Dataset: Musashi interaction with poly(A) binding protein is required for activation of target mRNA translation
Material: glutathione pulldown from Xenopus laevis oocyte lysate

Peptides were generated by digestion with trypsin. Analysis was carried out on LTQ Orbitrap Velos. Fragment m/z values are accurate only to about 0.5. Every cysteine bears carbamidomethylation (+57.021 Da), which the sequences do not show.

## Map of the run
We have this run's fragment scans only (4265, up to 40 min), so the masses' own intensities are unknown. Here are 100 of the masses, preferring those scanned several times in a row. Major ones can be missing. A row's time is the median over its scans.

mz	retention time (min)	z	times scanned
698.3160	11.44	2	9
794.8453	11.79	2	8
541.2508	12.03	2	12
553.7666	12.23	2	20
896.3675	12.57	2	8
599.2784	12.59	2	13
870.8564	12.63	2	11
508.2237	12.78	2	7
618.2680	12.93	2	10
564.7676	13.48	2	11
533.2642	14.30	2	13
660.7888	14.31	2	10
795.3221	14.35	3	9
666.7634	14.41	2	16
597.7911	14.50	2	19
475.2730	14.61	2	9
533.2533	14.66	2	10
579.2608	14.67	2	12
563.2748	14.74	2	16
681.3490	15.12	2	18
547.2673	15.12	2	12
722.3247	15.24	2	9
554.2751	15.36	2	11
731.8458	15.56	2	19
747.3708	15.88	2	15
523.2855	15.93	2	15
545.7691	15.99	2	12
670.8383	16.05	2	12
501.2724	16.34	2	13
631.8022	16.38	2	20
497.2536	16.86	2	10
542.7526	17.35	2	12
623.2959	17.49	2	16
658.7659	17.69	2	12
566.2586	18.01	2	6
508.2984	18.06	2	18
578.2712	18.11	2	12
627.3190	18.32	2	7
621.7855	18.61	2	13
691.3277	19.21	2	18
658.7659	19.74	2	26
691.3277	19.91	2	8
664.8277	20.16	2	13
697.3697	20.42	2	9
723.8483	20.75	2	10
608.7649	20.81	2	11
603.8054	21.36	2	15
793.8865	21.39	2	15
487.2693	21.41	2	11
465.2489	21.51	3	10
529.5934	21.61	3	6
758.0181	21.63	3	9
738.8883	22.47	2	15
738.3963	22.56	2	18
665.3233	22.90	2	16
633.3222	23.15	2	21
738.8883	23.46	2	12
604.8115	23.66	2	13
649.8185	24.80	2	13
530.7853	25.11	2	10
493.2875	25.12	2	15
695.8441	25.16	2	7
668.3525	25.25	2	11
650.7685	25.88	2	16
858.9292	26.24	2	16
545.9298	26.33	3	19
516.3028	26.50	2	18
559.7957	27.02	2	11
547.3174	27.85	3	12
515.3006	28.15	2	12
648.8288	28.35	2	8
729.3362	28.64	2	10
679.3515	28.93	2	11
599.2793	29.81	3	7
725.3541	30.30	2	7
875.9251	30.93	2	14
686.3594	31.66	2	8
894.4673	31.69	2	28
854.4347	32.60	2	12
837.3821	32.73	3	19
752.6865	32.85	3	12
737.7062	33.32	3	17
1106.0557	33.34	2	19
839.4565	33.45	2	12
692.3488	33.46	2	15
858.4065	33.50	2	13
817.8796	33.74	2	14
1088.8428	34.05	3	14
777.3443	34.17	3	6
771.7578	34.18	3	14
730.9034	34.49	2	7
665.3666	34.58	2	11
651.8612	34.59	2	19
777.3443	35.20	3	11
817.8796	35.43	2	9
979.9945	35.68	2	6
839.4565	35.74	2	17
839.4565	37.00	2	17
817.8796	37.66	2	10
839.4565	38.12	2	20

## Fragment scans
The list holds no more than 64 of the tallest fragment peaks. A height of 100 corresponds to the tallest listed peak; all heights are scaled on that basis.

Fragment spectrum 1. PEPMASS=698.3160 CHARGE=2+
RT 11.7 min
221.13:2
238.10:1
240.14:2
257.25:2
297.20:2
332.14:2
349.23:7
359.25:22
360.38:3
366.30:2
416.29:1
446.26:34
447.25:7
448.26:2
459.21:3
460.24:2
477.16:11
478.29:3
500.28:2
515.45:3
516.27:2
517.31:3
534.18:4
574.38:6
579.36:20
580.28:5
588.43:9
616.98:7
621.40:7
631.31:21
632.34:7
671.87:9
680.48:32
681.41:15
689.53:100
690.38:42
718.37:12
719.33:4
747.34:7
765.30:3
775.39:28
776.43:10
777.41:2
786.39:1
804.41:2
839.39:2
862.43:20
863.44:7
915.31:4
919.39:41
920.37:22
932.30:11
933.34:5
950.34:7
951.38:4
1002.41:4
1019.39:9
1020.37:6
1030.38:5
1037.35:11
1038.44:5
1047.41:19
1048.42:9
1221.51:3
Peak labels: b2 at 221.13 | b3-NH3 at 332.14 | b3 at 349.23 | y3 at 359.25 | y3 M+1 at 360.38 | y4 at 446.26 | y4 M+1 at 447.25 | b4-H2O at 459.21 | b4 at 477.16 | b4 M+1 at 478.29 | b5-NH3 at 517.31 | b5 at 534.18 | y5 at 574.38 | y12-H2O++ at 579.36 | y12++ at 588.43 | y13++ at 616.98 | b6 at 621.40 | y6 at 631.31 | y6 M+1 at 632.34 | precursor-H2O++ at 689.53 | y7 at 718.37 | y7 M+1 at 719.33 | b8-H2O at 747.34 | b8 at 765.30 | y8 at 775.39 | y8 M+1 at 776.43 | b9-H2O at 804.41 | y9 at 862.43 | y9 M+1 at 863.44 | y10 at 919.39 | y10 M+1 at 920.37 | b10-H2O at 932.30 | b10 at 950.34 | b10 M+1 at 951.38 | b11-H2O at 1019.39 | y11-NH3 at 1030.38 | b11 at 1037.35 | b11 M+1 at 1038.44 | y11 at 1047.41 | y11 M+1 at 1048.42 | b13 at 1221.51
Match: YGQQGSGSGQSPSR
Est. probability: 0.99

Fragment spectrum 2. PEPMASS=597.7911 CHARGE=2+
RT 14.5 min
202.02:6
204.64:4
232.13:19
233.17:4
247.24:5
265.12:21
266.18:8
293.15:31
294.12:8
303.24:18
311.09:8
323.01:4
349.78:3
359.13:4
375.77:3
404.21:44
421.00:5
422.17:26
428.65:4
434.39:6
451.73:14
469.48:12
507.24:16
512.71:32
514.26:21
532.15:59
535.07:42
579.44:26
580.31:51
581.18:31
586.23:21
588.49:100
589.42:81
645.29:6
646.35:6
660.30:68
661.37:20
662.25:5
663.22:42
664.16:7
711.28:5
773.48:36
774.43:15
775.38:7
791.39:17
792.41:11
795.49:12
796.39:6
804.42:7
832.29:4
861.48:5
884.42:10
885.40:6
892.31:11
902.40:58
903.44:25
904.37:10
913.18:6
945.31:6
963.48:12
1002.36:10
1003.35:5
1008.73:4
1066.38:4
Peak labels: y2 at 232.13 | a2 at 265.12 | b2 at 293.15 | y3 at 303.24 | y4 at 404.21 | b3 at 422.17 | y8++ at 451.73 | a4 at 507.24 | y5-H2O at 514.26 | y5 at 532.15 | b4 at 535.07 | precursor-H2O++ at 588.49 | b5-H2O at 645.29 | b5-NH3 at 646.35 | y6 at 660.30 | y6 M+1 at 661.37 | b5 at 663.22 | b5 M+1 at 664.16 | y7 at 773.48 | y7 M+1 at 774.43 | b6 at 791.39 | b6 M+1 at 792.41 | y8-H2O at 884.42 | b7 at 892.31 | y8 at 902.40 | y8 M+1 at 903.44 | b8-H2O at 945.31 | b8 at 963.48 | b9-H2O at 1002.36
Match: YEELQQTAGR
Est. probability: 0.99

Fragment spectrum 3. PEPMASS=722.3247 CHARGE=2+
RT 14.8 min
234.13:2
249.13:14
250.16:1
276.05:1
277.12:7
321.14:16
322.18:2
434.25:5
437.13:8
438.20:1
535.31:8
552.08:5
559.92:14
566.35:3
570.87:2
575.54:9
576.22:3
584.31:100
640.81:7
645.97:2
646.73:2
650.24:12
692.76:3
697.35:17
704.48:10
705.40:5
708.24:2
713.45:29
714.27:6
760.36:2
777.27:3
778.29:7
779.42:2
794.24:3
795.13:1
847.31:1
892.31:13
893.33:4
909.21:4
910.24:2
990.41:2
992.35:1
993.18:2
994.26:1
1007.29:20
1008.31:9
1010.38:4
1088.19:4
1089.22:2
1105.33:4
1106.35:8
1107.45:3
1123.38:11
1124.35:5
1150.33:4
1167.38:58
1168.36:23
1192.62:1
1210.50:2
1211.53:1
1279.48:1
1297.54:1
Peak labels: y2 at 234.13 | a2 at 249.13 | b2 at 277.12 | y3 at 321.14 | y4 at 434.25 | b3 at 437.13 | b3 M+1 at 438.20 | y5 at 535.31 | b4 at 552.08 | y10++ at 584.31 | y11++ at 640.81 | y6 at 650.24 | precursor-H2O++ at 713.45 | b6-NH3 at 777.27 | y7 at 778.29 | y7 M+1 at 779.42 | b6 at 794.24 | b6 M+1 at 795.13 | y8 at 892.31 | y8 M+1 at 893.33 | b7 at 909.21 | b7 M+1 at 910.24 | y9 at 1007.29 | y9 M+1 at 1008.31 | b8 at 1010.38 | b9-H2O at 1105.33 | b9-NH3 at 1106.35 | b9-NH3 M+1 at 1107.45 | b9 at 1123.38 | b9 M+1 at 1124.35 | y10-NH3 at 1150.33 | y10 at 1167.38 | y10 M+1 at 1168.36 | b10 at 1210.50 | b10 M+1 at 1211.53 | b11-H2O at 1279.48 | b11 at 1297.54
Match: YICDNQDTISSK
Est. probability: 0.99

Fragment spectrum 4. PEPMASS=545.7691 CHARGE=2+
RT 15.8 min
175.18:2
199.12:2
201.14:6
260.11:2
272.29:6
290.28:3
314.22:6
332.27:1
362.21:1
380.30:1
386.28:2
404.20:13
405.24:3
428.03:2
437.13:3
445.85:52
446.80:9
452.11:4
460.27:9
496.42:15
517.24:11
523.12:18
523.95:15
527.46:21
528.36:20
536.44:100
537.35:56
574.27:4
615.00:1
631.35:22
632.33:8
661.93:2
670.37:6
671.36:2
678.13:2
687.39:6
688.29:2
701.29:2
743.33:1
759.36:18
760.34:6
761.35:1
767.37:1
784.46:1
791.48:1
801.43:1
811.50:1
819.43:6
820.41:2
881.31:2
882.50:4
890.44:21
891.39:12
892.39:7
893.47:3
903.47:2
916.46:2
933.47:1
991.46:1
Peak labels: y1 at 175.18 | b2 at 201.14 | y2-H2O at 272.29 | y2 at 290.28 | b3-H2O at 314.22 | y3 at 404.20 | y3 M+1 at 405.24 | y7++ at 445.85 | b4 at 460.27 | y8++ at 496.42 | y4 at 517.24 | precursor-H2O++ at 536.44 | b5 at 574.27 | y5 at 631.35 | y5 M+1 at 632.33 | b6-NH3 at 670.37 | b6-NH3 M+1 at 671.36 | b6 at 687.39 | b6 M+1 at 688.29 | y6 at 759.36 | y6 M+1 at 760.34 | b7 at 801.43 | y7 at 890.44 | y7 M+1 at 891.39 | b8 at 916.46
Match: VTMQNLNDR
Est. probability: 0.99

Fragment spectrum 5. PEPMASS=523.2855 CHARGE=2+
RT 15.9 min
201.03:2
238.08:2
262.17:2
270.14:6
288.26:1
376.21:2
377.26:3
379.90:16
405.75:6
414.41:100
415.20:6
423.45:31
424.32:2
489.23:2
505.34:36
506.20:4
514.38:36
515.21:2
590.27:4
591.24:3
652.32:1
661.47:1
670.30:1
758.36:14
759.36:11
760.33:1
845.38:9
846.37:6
Peak labels: b2 at 201.03 | y2 at 262.17 | b3-H2O at 270.14 | y3 at 376.21 | y7++ at 379.90 | y8-H2O++ at 414.41 | y8++ at 423.45 | y4 at 489.23 | precursor-H2O++ at 514.38 | y5 at 590.27 | b7-H2O at 652.32 | b7 at 670.30 | y7 at 758.36 | y8 at 845.38
Match: LSSPATLNSR
Est. probability: 0.99

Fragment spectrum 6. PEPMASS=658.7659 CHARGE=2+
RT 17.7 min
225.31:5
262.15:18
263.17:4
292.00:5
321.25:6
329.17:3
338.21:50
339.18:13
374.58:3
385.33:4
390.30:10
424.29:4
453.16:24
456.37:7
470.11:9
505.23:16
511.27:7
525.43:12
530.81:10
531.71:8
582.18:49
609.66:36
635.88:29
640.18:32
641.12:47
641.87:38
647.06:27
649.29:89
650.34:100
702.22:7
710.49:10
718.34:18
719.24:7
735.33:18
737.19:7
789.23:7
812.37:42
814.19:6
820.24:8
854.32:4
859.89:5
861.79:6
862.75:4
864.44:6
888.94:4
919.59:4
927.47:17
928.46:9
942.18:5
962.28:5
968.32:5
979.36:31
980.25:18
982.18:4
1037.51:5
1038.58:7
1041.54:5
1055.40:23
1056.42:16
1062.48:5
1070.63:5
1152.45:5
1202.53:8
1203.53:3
Peak labels: b2 at 262.15 | y2-NH3 at 321.25 | y2 at 338.21 | b3 at 390.30 | y3 at 453.16 | b4 at 505.23 | y4 at 582.18 | precursor-H2O++ at 649.29 | b6-NH3 at 718.34 | b6-NH3 M+1 at 719.24 | b6 at 735.33 | y6 at 812.37 | b7 at 864.44 | y7 at 927.47 | y7 M+1 at 928.46 | b8-NH3 at 962.28 | b8 at 979.36 | b8 M+1 at 980.25 | y8-H2O at 1037.51 | y8-NH3 at 1038.58 | y8 at 1055.40 | y8 M+1 at 1056.42 | y9 at 1202.53 | y9 M+1 at 1203.53
Match: NM(+15.99)QDMVEDYR
Est. probability: 0.99

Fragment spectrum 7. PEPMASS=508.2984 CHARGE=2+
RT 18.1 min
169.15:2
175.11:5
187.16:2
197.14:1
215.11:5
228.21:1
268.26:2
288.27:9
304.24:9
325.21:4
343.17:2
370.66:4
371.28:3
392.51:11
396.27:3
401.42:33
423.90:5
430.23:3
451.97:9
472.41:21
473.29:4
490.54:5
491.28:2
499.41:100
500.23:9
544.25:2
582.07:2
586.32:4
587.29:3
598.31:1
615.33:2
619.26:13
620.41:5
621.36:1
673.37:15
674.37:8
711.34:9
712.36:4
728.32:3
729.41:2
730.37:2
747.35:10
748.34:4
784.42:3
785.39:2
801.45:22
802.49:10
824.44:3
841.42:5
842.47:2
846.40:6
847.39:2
Peak labels: y1 at 175.11 | a2 at 187.16 | b2-H2O at 197.14 | b2 at 215.11 | y2 at 288.27 | b3-H2O at 325.21 | b3 at 343.17 | y3 or y7++ at 401.42 | b4 at 430.23 | y8++ at 451.97 | y4 at 472.41 | y4 M+1 at 473.29 | precursor-H2O++ at 499.41 | b5 at 544.25 | y5 at 586.32 | b6-NH3 at 598.31 | b6 at 615.33 | y6 at 673.37 | y6 M+1 at 674.37 | b7-NH3 at 711.34 | b7-NH3 M+1 at 712.36 | b7 at 728.32 | y7-NH3 at 784.42 | y7-NH3 M+1 at 785.39 | y7 at 801.45 | y7 M+1 at 802.49 | b8-NH3 at 824.44 | b8 at 841.42 | b8 M+1 at 842.47
Match: LTQSNAILR
Est. probability: 0.99

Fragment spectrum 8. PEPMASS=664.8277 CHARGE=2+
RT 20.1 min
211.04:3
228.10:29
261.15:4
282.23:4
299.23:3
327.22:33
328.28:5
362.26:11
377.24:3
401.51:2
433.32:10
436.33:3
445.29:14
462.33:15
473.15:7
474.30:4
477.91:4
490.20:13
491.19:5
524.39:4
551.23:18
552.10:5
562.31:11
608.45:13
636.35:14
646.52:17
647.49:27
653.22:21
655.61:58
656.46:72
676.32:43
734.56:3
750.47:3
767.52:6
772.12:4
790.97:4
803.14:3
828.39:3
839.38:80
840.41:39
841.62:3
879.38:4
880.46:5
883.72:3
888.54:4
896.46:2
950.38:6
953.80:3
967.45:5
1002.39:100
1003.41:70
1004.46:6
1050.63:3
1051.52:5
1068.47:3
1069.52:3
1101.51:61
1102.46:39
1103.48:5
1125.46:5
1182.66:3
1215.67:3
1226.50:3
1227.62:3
Peak labels: b2-NH3 at 211.04 | b2 at 228.10 | y3 at 261.15 | a3 at 299.23 | b3 at 327.22 | y4 at 362.26 | y5 at 433.32 | a4 at 462.33 | b4-NH3 at 473.15 | b4 at 490.20 | b4 M+1 at 491.19 | y10++ at 551.23 | y6 at 562.31 | y11++ at 608.45 | b5-NH3 at 636.35 | b5 at 653.22 | precursor-H2O++ at 655.61 | y7 at 676.32 | b6-NH3 at 750.47 | y8 at 839.38 | y8 M+1 at 840.41 | b7-NH3 at 879.38 | b7 at 896.46 | b8-NH3 at 950.38 | b8 at 967.45 | y9 at 1002.39 | y9 M+1 at 1003.41 | b9-NH3 at 1051.52 | b9 at 1068.47 | y10 at 1101.51 | y10 M+1 at 1102.46 | b10 at 1125.46 | b11 at 1182.66 | y11 at 1215.67
Match: INVYYNEATGGK
Est. probability: 0.99

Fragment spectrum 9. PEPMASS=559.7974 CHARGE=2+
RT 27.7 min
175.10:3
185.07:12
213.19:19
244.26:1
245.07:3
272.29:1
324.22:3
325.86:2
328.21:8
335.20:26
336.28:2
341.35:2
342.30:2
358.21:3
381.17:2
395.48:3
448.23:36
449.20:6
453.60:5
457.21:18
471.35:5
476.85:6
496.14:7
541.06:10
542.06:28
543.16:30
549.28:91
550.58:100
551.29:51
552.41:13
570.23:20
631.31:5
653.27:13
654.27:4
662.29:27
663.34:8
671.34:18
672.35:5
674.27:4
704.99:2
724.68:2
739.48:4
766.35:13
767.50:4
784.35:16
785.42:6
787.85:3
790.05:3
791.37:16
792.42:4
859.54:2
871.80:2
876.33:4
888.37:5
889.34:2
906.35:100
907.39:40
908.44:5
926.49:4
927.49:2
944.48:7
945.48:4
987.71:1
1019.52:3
Peak labels: y1 at 175.10 | a2 at 185.07 | b2 at 213.19 | b3 at 328.21 | y2 at 335.20 | y3 at 448.23 | y3 M+1 at 449.20 | b4 at 457.21 | y4 at 549.28 | precursor-H2O++ at 550.58 | b5 at 570.23 | b6-H2O at 653.27 | b6-H2O M+1 at 654.27 | y5 at 662.29 | y5 M+1 at 663.34 | b6 at 671.34 | b6 M+1 at 672.35 | b7-H2O at 766.35 | b7-H2O M+1 at 767.50 | b7 at 784.35 | b7 M+1 at 785.42 | y6 at 791.37 | y6 M+1 at 792.42 | y7-H2O at 888.37 | y7 at 906.35 | y7 M+1 at 907.39 | b8-H2O at 926.49 | b8-H2O M+1 at 927.49 | b8 at 944.48 | b8 M+1 at 945.48 | y8 at 1019.52
Match: VLDELTLCR
Est. probability: 0.65
Next best: VLDEITLCR [0.30]
The I/L forms fit the peaks equally well.

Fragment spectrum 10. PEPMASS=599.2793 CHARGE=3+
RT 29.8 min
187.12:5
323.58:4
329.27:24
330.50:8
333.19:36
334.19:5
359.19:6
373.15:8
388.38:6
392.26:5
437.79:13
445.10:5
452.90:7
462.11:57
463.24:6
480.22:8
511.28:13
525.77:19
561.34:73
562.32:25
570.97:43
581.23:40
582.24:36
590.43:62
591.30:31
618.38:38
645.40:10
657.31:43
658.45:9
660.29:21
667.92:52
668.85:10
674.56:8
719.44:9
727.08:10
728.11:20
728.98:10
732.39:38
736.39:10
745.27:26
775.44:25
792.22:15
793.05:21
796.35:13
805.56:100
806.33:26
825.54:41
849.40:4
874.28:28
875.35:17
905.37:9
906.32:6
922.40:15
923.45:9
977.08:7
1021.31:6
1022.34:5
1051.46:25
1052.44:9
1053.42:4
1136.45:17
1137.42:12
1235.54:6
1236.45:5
Peak labels: b2 at 187.12 | y3 at 333.19 | b4 at 359.19 | b8++ at 373.15 | y7++ at 388.38 | b9++ at 437.79 | y4-NH3 at 445.10 | y8-H2O++ at 452.90 | y4 at 462.11 | y4 M+1 at 463.24 | b10++ at 511.28 | y5 at 561.34 | y5 M+1 at 562.32 | b12++ at 618.38 | y6 at 660.29 | b13++ at 667.92 | y13++ at 719.44 | b14++ at 732.39 | b8 at 745.27 | y7 at 775.44 | y15-H2O++ at 796.35 | y15++ at 805.56 | b16++ at 825.54 | b9 at 874.28 | b9 M+1 at 875.35 | y8-NH3 at 905.37 | y8-NH3 M+1 at 906.32 | y8 at 922.40 | y8 M+1 at 923.45 | b10 at 1021.31 | b10 M+1 at 1022.34 | y9 at 1051.46 | y9 M+1 at 1052.44 | b11 at 1136.45 | b11 M+1 at 1137.42 | b12 at 1235.54 | b12 M+1 at 1236.45
Match: SVGDGETVEFDVVEGEK
Est. probability: 0.99

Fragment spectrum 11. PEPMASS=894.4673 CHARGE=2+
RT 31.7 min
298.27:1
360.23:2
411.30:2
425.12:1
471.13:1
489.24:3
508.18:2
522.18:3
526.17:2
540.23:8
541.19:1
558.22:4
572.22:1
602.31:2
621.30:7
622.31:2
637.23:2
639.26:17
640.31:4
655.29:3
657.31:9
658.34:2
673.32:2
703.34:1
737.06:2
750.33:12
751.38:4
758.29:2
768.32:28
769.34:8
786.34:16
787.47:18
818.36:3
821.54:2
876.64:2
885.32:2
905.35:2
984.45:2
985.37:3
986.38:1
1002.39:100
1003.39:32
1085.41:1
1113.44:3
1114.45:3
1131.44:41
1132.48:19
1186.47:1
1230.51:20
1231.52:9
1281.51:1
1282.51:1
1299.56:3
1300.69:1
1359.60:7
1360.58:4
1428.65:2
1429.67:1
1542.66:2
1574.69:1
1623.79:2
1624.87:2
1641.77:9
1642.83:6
Peak labels: b4-H2O at 411.30 | y4 at 489.24 | b5-H2O at 540.23 | b5-H2O M+1 at 541.19 | b5 at 558.22 | y5 at 602.31 | b6-H2O at 639.26 | b6 at 657.31 | b6 M+1 at 658.34 | y6 at 703.34 | y13++ at 737.06 | b7-H2O at 768.32 | b7 at 786.34 | y14++ at 787.47 | y7 at 818.36 | y9-H2O at 984.45 | y9-NH3 at 985.37 | y9-NH3 M+1 at 986.38 | y9 at 1002.39 | y9 M+1 at 1003.39 | b10 at 1085.41 | y10-H2O at 1113.44 | y10 at 1131.44 | y10 M+1 at 1132.48 | b11 at 1186.47 | y11 at 1230.51 | y11 M+1 at 1231.52 | b12 at 1299.56 | b12 M+1 at 1300.69 | y12 at 1359.60 | y12 M+1 at 1360.58 | b13 at 1428.65 | b13 M+1 at 1429.67 | b14 at 1542.66 | b15 at 1641.77 | b15 M+1 at 1642.83
Match: TITLEVEPSDTIENVK
Est. probability: 0.99

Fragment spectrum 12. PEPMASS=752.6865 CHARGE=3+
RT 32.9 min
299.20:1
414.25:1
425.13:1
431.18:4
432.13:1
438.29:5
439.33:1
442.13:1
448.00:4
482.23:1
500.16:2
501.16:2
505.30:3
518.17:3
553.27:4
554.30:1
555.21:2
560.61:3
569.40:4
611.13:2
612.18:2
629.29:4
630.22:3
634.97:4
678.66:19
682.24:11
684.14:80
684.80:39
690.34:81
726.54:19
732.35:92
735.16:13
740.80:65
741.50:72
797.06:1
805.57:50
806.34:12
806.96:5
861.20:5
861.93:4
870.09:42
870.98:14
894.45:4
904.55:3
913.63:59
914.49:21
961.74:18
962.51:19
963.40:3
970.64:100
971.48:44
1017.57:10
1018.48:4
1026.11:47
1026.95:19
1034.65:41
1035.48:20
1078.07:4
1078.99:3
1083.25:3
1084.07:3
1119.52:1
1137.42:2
Peak labels: b4 at 431.18 | b4 M+1 at 432.13 | y3 at 438.29 | y3 M+1 at 439.33 | b5-H2O at 500.16 | b5-NH3 at 501.16 | y8++ at 505.30 | b5 at 518.17 | y4 at 553.27 | y4 M+1 at 554.30 | y9++ at 569.40 | b6-H2O at 629.29 | y10++ at 634.97 | y5 or b12++ at 682.24 | y17+++ at 690.34 | y13++ at 805.57 | y14++ at 870.09 | y7 at 894.45 | y15-H2O++ at 904.55 | y15++ at 913.63 | y16-H2O++ at 961.74 | y16++ at 970.64 | y17++ at 1034.65 | y18++ at 1078.07
Match: TSQNSELNNMQDLVEDYKK
Est. probability: 0.99

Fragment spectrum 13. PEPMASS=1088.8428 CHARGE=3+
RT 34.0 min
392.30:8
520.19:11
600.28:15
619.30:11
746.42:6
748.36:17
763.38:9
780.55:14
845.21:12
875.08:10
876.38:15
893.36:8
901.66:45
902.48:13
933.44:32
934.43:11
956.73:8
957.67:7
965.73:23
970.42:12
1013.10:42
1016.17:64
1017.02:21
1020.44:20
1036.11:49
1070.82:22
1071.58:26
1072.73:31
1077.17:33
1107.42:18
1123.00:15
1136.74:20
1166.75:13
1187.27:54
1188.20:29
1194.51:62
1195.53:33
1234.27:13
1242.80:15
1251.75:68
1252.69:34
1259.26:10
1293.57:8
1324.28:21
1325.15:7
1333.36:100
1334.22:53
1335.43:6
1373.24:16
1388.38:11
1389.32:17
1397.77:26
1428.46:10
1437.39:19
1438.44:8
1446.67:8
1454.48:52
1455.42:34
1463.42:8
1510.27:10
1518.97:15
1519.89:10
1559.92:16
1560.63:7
Peak labels: y4 at 392.30 | y5 at 520.19 | b5 at 600.28 | y6 at 619.30 | b6-NH3 at 746.42 | y7 at 748.36 | b6 at 763.38 | y15++ at 780.55 | y16++ at 845.21 | y8 at 876.38 | y17++ at 901.66 | y9 at 933.44 | y9 M+1 at 934.43 | y18++ at 965.73 | y27+++ at 1013.10 | y19++ at 1016.17 | y10 at 1020.44 | b17++ at 1036.11 | y20++ at 1072.73 | y11 at 1107.42 | b19++ at 1123.00 | y21++ at 1136.74 | b20++ at 1166.75 | y22++ at 1187.27 | y12 at 1194.51 | y12 M+1 at 1195.53 | y23-H2O++ at 1242.80 | y23++ at 1251.75 | b22++ at 1259.26 | y13 at 1293.57 | y24++ at 1333.36 | b24++ at 1373.24 | b25++ at 1437.39 | b12-NH3 at 1446.67 | y26++ at 1454.48 | y27++ at 1518.97
Match: DIENQYETQITQIEHEVSSSGQEVQSSAK
Est. probability: 0.99

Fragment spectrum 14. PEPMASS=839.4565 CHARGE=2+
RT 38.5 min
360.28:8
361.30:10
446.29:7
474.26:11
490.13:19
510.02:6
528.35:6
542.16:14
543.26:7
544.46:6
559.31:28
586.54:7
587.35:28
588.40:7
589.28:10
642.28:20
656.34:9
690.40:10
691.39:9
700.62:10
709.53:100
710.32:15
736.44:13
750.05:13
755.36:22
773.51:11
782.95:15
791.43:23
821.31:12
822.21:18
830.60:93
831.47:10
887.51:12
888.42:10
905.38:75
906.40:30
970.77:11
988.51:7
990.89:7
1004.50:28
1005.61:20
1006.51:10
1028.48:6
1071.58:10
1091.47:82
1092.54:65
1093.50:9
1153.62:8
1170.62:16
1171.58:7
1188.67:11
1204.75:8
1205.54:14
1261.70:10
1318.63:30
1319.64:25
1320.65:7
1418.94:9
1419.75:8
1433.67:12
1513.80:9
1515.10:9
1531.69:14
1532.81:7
Peak labels: b3 at 360.28 | y3 at 361.30 | a5 at 446.29 | b5 at 474.26 | y4 at 490.13 | a6 at 559.31 | b6 at 587.35 | b6 M+1 at 588.40 | y5 at 589.28 | b7-H2O at 656.34 | y6 at 690.40 | y14++ at 709.53 | b8-H2O at 755.36 | b8 at 773.51 | y15++ at 782.95 | y7 at 791.43 | precursor-H2O++ at 830.60 | b9 at 887.51 | y8 at 905.38 | y8 M+1 at 906.40 | b10 at 988.51 | y9 at 1004.50 | y9 M+1 at 1005.61 | b11-H2O at 1071.58 | y10 at 1091.47 | y10 M+1 at 1092.54 | b12-H2O at 1170.62 | b12 at 1188.67 | y12 at 1261.70 | y13 at 1318.63 | y13 M+1 at 1319.64 | b15-H2O at 1513.80 | b15 at 1531.69 | b15 M+1 at 1532.81
Match: IFVGGLSVNTTVEDVK
Est. probability: 0.99

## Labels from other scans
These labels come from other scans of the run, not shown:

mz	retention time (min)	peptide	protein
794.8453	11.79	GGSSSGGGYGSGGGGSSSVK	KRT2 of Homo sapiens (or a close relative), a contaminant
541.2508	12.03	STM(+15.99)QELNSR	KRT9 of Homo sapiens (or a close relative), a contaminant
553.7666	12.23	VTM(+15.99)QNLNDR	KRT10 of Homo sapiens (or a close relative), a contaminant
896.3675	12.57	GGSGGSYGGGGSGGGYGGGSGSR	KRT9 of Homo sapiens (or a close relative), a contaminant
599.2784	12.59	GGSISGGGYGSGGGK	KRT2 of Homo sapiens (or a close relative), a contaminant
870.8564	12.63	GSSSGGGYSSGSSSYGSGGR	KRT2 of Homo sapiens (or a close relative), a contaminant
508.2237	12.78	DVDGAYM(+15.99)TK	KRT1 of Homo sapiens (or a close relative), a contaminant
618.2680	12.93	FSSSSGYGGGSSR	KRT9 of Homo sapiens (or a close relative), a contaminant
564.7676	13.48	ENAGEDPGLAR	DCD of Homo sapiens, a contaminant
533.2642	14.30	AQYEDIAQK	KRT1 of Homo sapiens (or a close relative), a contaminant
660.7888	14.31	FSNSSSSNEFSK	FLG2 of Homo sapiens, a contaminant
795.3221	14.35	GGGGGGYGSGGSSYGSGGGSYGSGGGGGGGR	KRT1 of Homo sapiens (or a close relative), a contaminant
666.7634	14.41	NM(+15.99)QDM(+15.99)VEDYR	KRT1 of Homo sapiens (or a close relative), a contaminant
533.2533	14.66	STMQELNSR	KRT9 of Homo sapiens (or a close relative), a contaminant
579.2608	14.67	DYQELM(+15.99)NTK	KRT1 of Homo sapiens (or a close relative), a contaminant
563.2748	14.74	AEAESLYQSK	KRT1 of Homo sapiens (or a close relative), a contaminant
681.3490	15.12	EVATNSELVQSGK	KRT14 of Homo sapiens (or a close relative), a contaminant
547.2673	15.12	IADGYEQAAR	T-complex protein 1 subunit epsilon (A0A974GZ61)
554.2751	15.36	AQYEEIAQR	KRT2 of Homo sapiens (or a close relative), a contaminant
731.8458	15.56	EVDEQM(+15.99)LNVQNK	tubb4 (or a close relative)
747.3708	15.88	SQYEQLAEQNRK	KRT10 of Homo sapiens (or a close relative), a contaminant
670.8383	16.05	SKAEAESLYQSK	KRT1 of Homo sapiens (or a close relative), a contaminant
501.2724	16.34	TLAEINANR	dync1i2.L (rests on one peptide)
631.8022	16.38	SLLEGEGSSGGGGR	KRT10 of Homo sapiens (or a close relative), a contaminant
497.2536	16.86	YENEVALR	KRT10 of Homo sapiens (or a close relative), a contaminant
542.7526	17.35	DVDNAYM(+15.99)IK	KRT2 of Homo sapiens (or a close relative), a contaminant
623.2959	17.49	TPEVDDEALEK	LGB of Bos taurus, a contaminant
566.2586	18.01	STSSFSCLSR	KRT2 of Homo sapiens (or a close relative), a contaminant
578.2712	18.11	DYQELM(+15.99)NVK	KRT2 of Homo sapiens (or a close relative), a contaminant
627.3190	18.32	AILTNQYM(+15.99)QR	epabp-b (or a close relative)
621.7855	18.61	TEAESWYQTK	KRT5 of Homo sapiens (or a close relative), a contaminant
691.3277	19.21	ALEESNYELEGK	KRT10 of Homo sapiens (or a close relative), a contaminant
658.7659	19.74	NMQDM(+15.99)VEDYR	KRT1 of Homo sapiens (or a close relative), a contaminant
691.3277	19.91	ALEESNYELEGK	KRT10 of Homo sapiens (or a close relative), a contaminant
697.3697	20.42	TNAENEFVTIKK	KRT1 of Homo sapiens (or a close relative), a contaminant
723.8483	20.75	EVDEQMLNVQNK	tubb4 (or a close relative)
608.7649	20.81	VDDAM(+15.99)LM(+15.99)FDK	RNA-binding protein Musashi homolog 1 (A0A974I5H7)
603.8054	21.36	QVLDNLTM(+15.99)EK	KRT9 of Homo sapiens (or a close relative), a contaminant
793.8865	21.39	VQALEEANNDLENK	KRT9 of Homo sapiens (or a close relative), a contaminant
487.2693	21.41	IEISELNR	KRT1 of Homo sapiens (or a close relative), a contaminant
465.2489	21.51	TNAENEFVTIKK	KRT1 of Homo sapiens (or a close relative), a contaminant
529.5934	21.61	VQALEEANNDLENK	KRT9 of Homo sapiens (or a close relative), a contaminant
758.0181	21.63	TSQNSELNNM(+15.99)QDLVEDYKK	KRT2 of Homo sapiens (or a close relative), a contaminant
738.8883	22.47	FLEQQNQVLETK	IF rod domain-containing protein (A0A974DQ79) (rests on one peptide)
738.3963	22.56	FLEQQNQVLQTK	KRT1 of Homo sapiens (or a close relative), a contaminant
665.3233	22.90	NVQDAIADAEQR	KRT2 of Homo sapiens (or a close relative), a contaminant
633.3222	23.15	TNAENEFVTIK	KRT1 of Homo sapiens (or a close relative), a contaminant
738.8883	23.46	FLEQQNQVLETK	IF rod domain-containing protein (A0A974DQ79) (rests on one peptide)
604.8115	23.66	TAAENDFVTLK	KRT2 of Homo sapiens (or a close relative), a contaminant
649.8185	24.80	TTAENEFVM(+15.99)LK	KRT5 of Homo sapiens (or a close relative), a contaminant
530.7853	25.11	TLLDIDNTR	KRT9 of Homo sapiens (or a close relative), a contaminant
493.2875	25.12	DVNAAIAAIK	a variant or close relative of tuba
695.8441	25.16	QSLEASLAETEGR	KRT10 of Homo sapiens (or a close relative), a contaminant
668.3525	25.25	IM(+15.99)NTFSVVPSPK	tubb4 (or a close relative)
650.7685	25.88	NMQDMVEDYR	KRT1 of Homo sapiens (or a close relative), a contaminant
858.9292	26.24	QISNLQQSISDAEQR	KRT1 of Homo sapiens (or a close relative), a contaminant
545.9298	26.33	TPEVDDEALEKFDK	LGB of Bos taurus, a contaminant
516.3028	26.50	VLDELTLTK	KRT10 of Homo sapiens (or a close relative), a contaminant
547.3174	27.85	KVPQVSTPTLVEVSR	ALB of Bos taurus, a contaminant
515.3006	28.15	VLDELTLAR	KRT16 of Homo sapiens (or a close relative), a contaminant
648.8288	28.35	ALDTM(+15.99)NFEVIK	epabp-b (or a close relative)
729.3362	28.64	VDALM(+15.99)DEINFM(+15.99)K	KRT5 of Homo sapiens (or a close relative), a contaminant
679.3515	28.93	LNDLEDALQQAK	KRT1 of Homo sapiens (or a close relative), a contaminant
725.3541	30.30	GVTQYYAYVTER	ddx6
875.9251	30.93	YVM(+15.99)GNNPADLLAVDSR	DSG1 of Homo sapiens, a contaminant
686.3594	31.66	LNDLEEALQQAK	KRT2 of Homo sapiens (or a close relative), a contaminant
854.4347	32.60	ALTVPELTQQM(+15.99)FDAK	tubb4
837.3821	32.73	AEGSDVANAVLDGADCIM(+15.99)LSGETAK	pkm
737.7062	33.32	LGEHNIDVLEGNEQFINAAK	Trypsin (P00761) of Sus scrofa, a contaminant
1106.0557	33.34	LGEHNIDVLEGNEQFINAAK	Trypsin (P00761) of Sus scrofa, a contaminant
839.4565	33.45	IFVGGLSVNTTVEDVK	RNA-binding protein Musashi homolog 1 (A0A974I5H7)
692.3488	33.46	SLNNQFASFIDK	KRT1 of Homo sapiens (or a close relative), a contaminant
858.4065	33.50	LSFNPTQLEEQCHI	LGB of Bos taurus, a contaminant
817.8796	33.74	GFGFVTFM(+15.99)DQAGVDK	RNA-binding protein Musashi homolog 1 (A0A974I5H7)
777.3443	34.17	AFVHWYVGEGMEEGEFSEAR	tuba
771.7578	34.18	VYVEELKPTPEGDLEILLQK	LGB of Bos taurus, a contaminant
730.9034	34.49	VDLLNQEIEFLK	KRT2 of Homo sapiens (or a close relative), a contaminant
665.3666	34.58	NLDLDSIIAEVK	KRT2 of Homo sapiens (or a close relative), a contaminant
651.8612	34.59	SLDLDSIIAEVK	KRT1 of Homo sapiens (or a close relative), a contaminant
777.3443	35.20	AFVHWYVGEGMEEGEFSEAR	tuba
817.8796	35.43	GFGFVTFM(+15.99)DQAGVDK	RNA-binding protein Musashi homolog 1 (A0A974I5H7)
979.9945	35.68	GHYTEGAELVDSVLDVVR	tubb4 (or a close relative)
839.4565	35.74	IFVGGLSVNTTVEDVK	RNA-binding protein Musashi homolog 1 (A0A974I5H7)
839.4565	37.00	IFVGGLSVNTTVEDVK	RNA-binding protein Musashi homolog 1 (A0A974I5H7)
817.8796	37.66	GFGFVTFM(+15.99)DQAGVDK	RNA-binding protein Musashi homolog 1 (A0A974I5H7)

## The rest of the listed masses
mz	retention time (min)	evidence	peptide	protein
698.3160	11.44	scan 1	YGQQGSGSGQSPSR	HRNR of Homo sapiens, a contaminant
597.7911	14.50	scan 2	YEELQQTAGR	KRT5 of Homo sapiens (or a close relative), a contaminant
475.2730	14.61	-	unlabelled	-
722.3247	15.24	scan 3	YICDNQDTISSK	ALB of Bos taurus, a contaminant
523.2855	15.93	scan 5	LSSPATLNSR	Trypsin (P00761) of Sus scrofa, a contaminant
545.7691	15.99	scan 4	VTMQNLNDR	KRT10 of Homo sapiens (or a close relative), a contaminant
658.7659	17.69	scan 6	NM(+15.99)QDMVEDYR	KRT1 of Homo sapiens (or a close relative), a contaminant
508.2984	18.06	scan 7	LTQSNAILR	gstm1.S
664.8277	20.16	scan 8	INVYYNEATGGK	tubb4
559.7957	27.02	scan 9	VLDELTLCR (I or L uncertain)	krt19.S (or a close relative)
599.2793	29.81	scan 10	SVGDGETVEFDVVEGEK	B box-binding protein (Q00436) (or a close relative)
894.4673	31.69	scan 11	TITLEVEPSDTIENVK	rps27a.S
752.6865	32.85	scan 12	TSQNSELNNMQDLVEDYKK	KRT2 of Homo sapiens (or a close relative), a contaminant
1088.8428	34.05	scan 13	DIENQYETQITQIEHEVSSSGQEVQSSAK	KRT9 of Homo sapiens (or a close relative), a contaminant
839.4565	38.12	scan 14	IFVGGLSVNTTVEDVK	RNA-binding protein Musashi homolog 1 (A0A974I5H7)

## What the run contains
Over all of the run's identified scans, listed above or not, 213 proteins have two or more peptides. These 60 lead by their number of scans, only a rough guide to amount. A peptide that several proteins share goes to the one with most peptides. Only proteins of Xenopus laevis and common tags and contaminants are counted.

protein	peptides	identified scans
Keratin, type II cytoskeletal 1 (KRT1, P04264, Homo sapiens), a common contaminant	29	497
Keratin, type I cytoskeletal 10 (KRT10, P13645, Homo sapiens), a common contaminant	20	277
Keratin, type II cytoskeletal 2 epidermal (KRT2, P35908, Homo sapiens), a common contaminant	23	233
Tubulin beta-4 chain (tubb4, P30883)	17	215
Keratin, type I cytoskeletal 9 (KRT9, P35527, Homo sapiens), a common contaminant	19	186
RNA-binding protein Musashi homolog 1 (XELAEV_18007554mg, A0A974I5H7)	6	148
Tubulin alpha chain (tuba, P08537)	22	141
Keratin, type II cytoskeletal 5 (KRT5, P13647, Homo sapiens), a common contaminant	12	86
Beta-lactoglobulin (LGB, P02754, Bos taurus), a common contaminant	6	81
Trypsin (P00761, Sus scrofa), a common contaminant	4	74
B box-binding protein (Q00436) (or a close relative)	5	61
Actin, cytoplasmic 2 (actg1, A2BDB0) (or a close relative)	13	60
Small ribosomal subunit protein uS3A (rps3-a, P02350)	14	57
Large ribosomal subunit protein uL14 (rpl23.S, Q6GNH1)	6	56
Keratin, type I cytoskeletal 16 (KRT16, P08779, Homo sapiens), a common contaminant	14	50
ATP-dependent RNA helicase ddx6 (ddx6, P54824)	11	50
Albumin (ALB, P02769, Bos taurus), a common contaminant	12	49
Alpha-enolase (eno1, P08734)	11	44
Small ribosomal subunit protein uS13 (rps18.L, Q6NTT2)	8	42
Ubiquitin-ribosomal protein eS31 fusion protein (rps27a.S, Q6GMC1)	5	40
Keratin, type I cytoskeletal 14 (KRT14, P02533, Homo sapiens), a common contaminant	7	35
60S acidic ribosomal protein P0 (rplp0.S, Q8AVI3)	7	33
Large ribosomal subunit protein eL30 (rpl30.L, Q6GNF2)	6	33
Keratin, type II cytoskeletal 6A (KRT6A, P02538, Homo sapiens), a common contaminant	11	30
Heat shock 70 kDa protein (hspa8.L, Q7ZTK6)	12	28
Embryonic polyadenylate-binding protein B (epabp-b, Q6GR16)	7	28
Glutathione S-transferase (gstm1.S, Q7SZ23)	2	27
60S ribosomal protein L6 (rpl6.S, A0A8J0TXA4)	4	26
ATP-dependent helicase RENT1 (upf1.S, Q6GNR2)	17	25
Protein LSM14 homolog B-B (lsm14b-b, Q498K9)	7	24
Clathrin heavy chain (cltc.S, A0A8J1MF51)	14	21
Large ribosomal subunit protein uL4B (rpl4-b, P02385) (or a close relative)	6	21
Small ribosomal subunit protein eS1A (rps3a-a, Q801S3) (or a close relative)	11	19
Large ribosomal subunit protein uL11 (XELAEV_18038198mg, A0A974H791)	5	19
Insulin-like growth factor 2 mRNA-binding protein 3-B (igf2bp3-b, O57526)	8	18
Myosin-9 (myh9.L, O93522)	16	17
40S ribosomal protein S8 (rps8.L, Q6DJI0)	3	17
ATP synthase subunit beta (atp5f1b.S, Q7ZWR6)	6	16
Large ribosomal subunit protein eL36 (rpl36, Q66KU4)	5	16
poly(RC) binding protein 3 S homeolog isoform X1 (pcbp3.S, A0A1L8HA56)	4	16
Large ribosomal subunit protein uL13 (XELAEV_18044306mg, A0A974BY93)	4	16
Small ribosomal subunit protein uS11 (rps14.L, A0A8J0UNT7)	4	16
Dermcidin (DCD, P81605, Homo sapiens), a common contaminant	3	16
Desmoglein-1 (DSG1, Q02413, Homo sapiens), a common contaminant	3	16
26S proteasome regulatory subunit 6A-A (psmc3-a, O42587)	10	14
Small ribosomal subunit protein uS9 (rps16.S, A0A1L8GUP1)	4	14
Nascent polypeptide-associated complex subunit alpha (naca, Q6IP73)	3	14
T-complex protein 1 subunit gamma (cct3, P50143)	7	13
Small ribosomal subunit protein eS4 (rps4, P49401)	7	13
T-complex protein 1 subunit delta (cct4.L, Q6GN66)	7	13
carbonyl reductase (NADPH) (cbr1.L, A0A1L8HCF0)	2	13
26S proteasome regulatory subunit 8 (psmc5, P46470)	10	12
Small ribosomal subunit protein uS5 (LOC100037089, A2BDB1)	6	12
Large ribosomal subunit protein uL30 (rpl7.L, Q3B8I3)	5	12
26S proteasome regulatory subunit 7 (psmc2, P46472)	9	11
26S proteasome regulatory subunit 10B (psmc6.L, A0A1L8F9T2)	7	11
Large ribosomal subunit protein uL1 (rpl10a, Q7ZYS8)	5	11
Eukaryotic translation initiation factor 4E nuclear import factor 1 S homeolog isoform X1 (eif4enif1.S, A0A8J1LRY4)	5	11
60S ribosomal protein L7a (XELAEV_18041589mg, A0A974C2F2)	4	11
60S ribosomal protein L27 (rpl27.L, A0A1L8ETY8)	3	11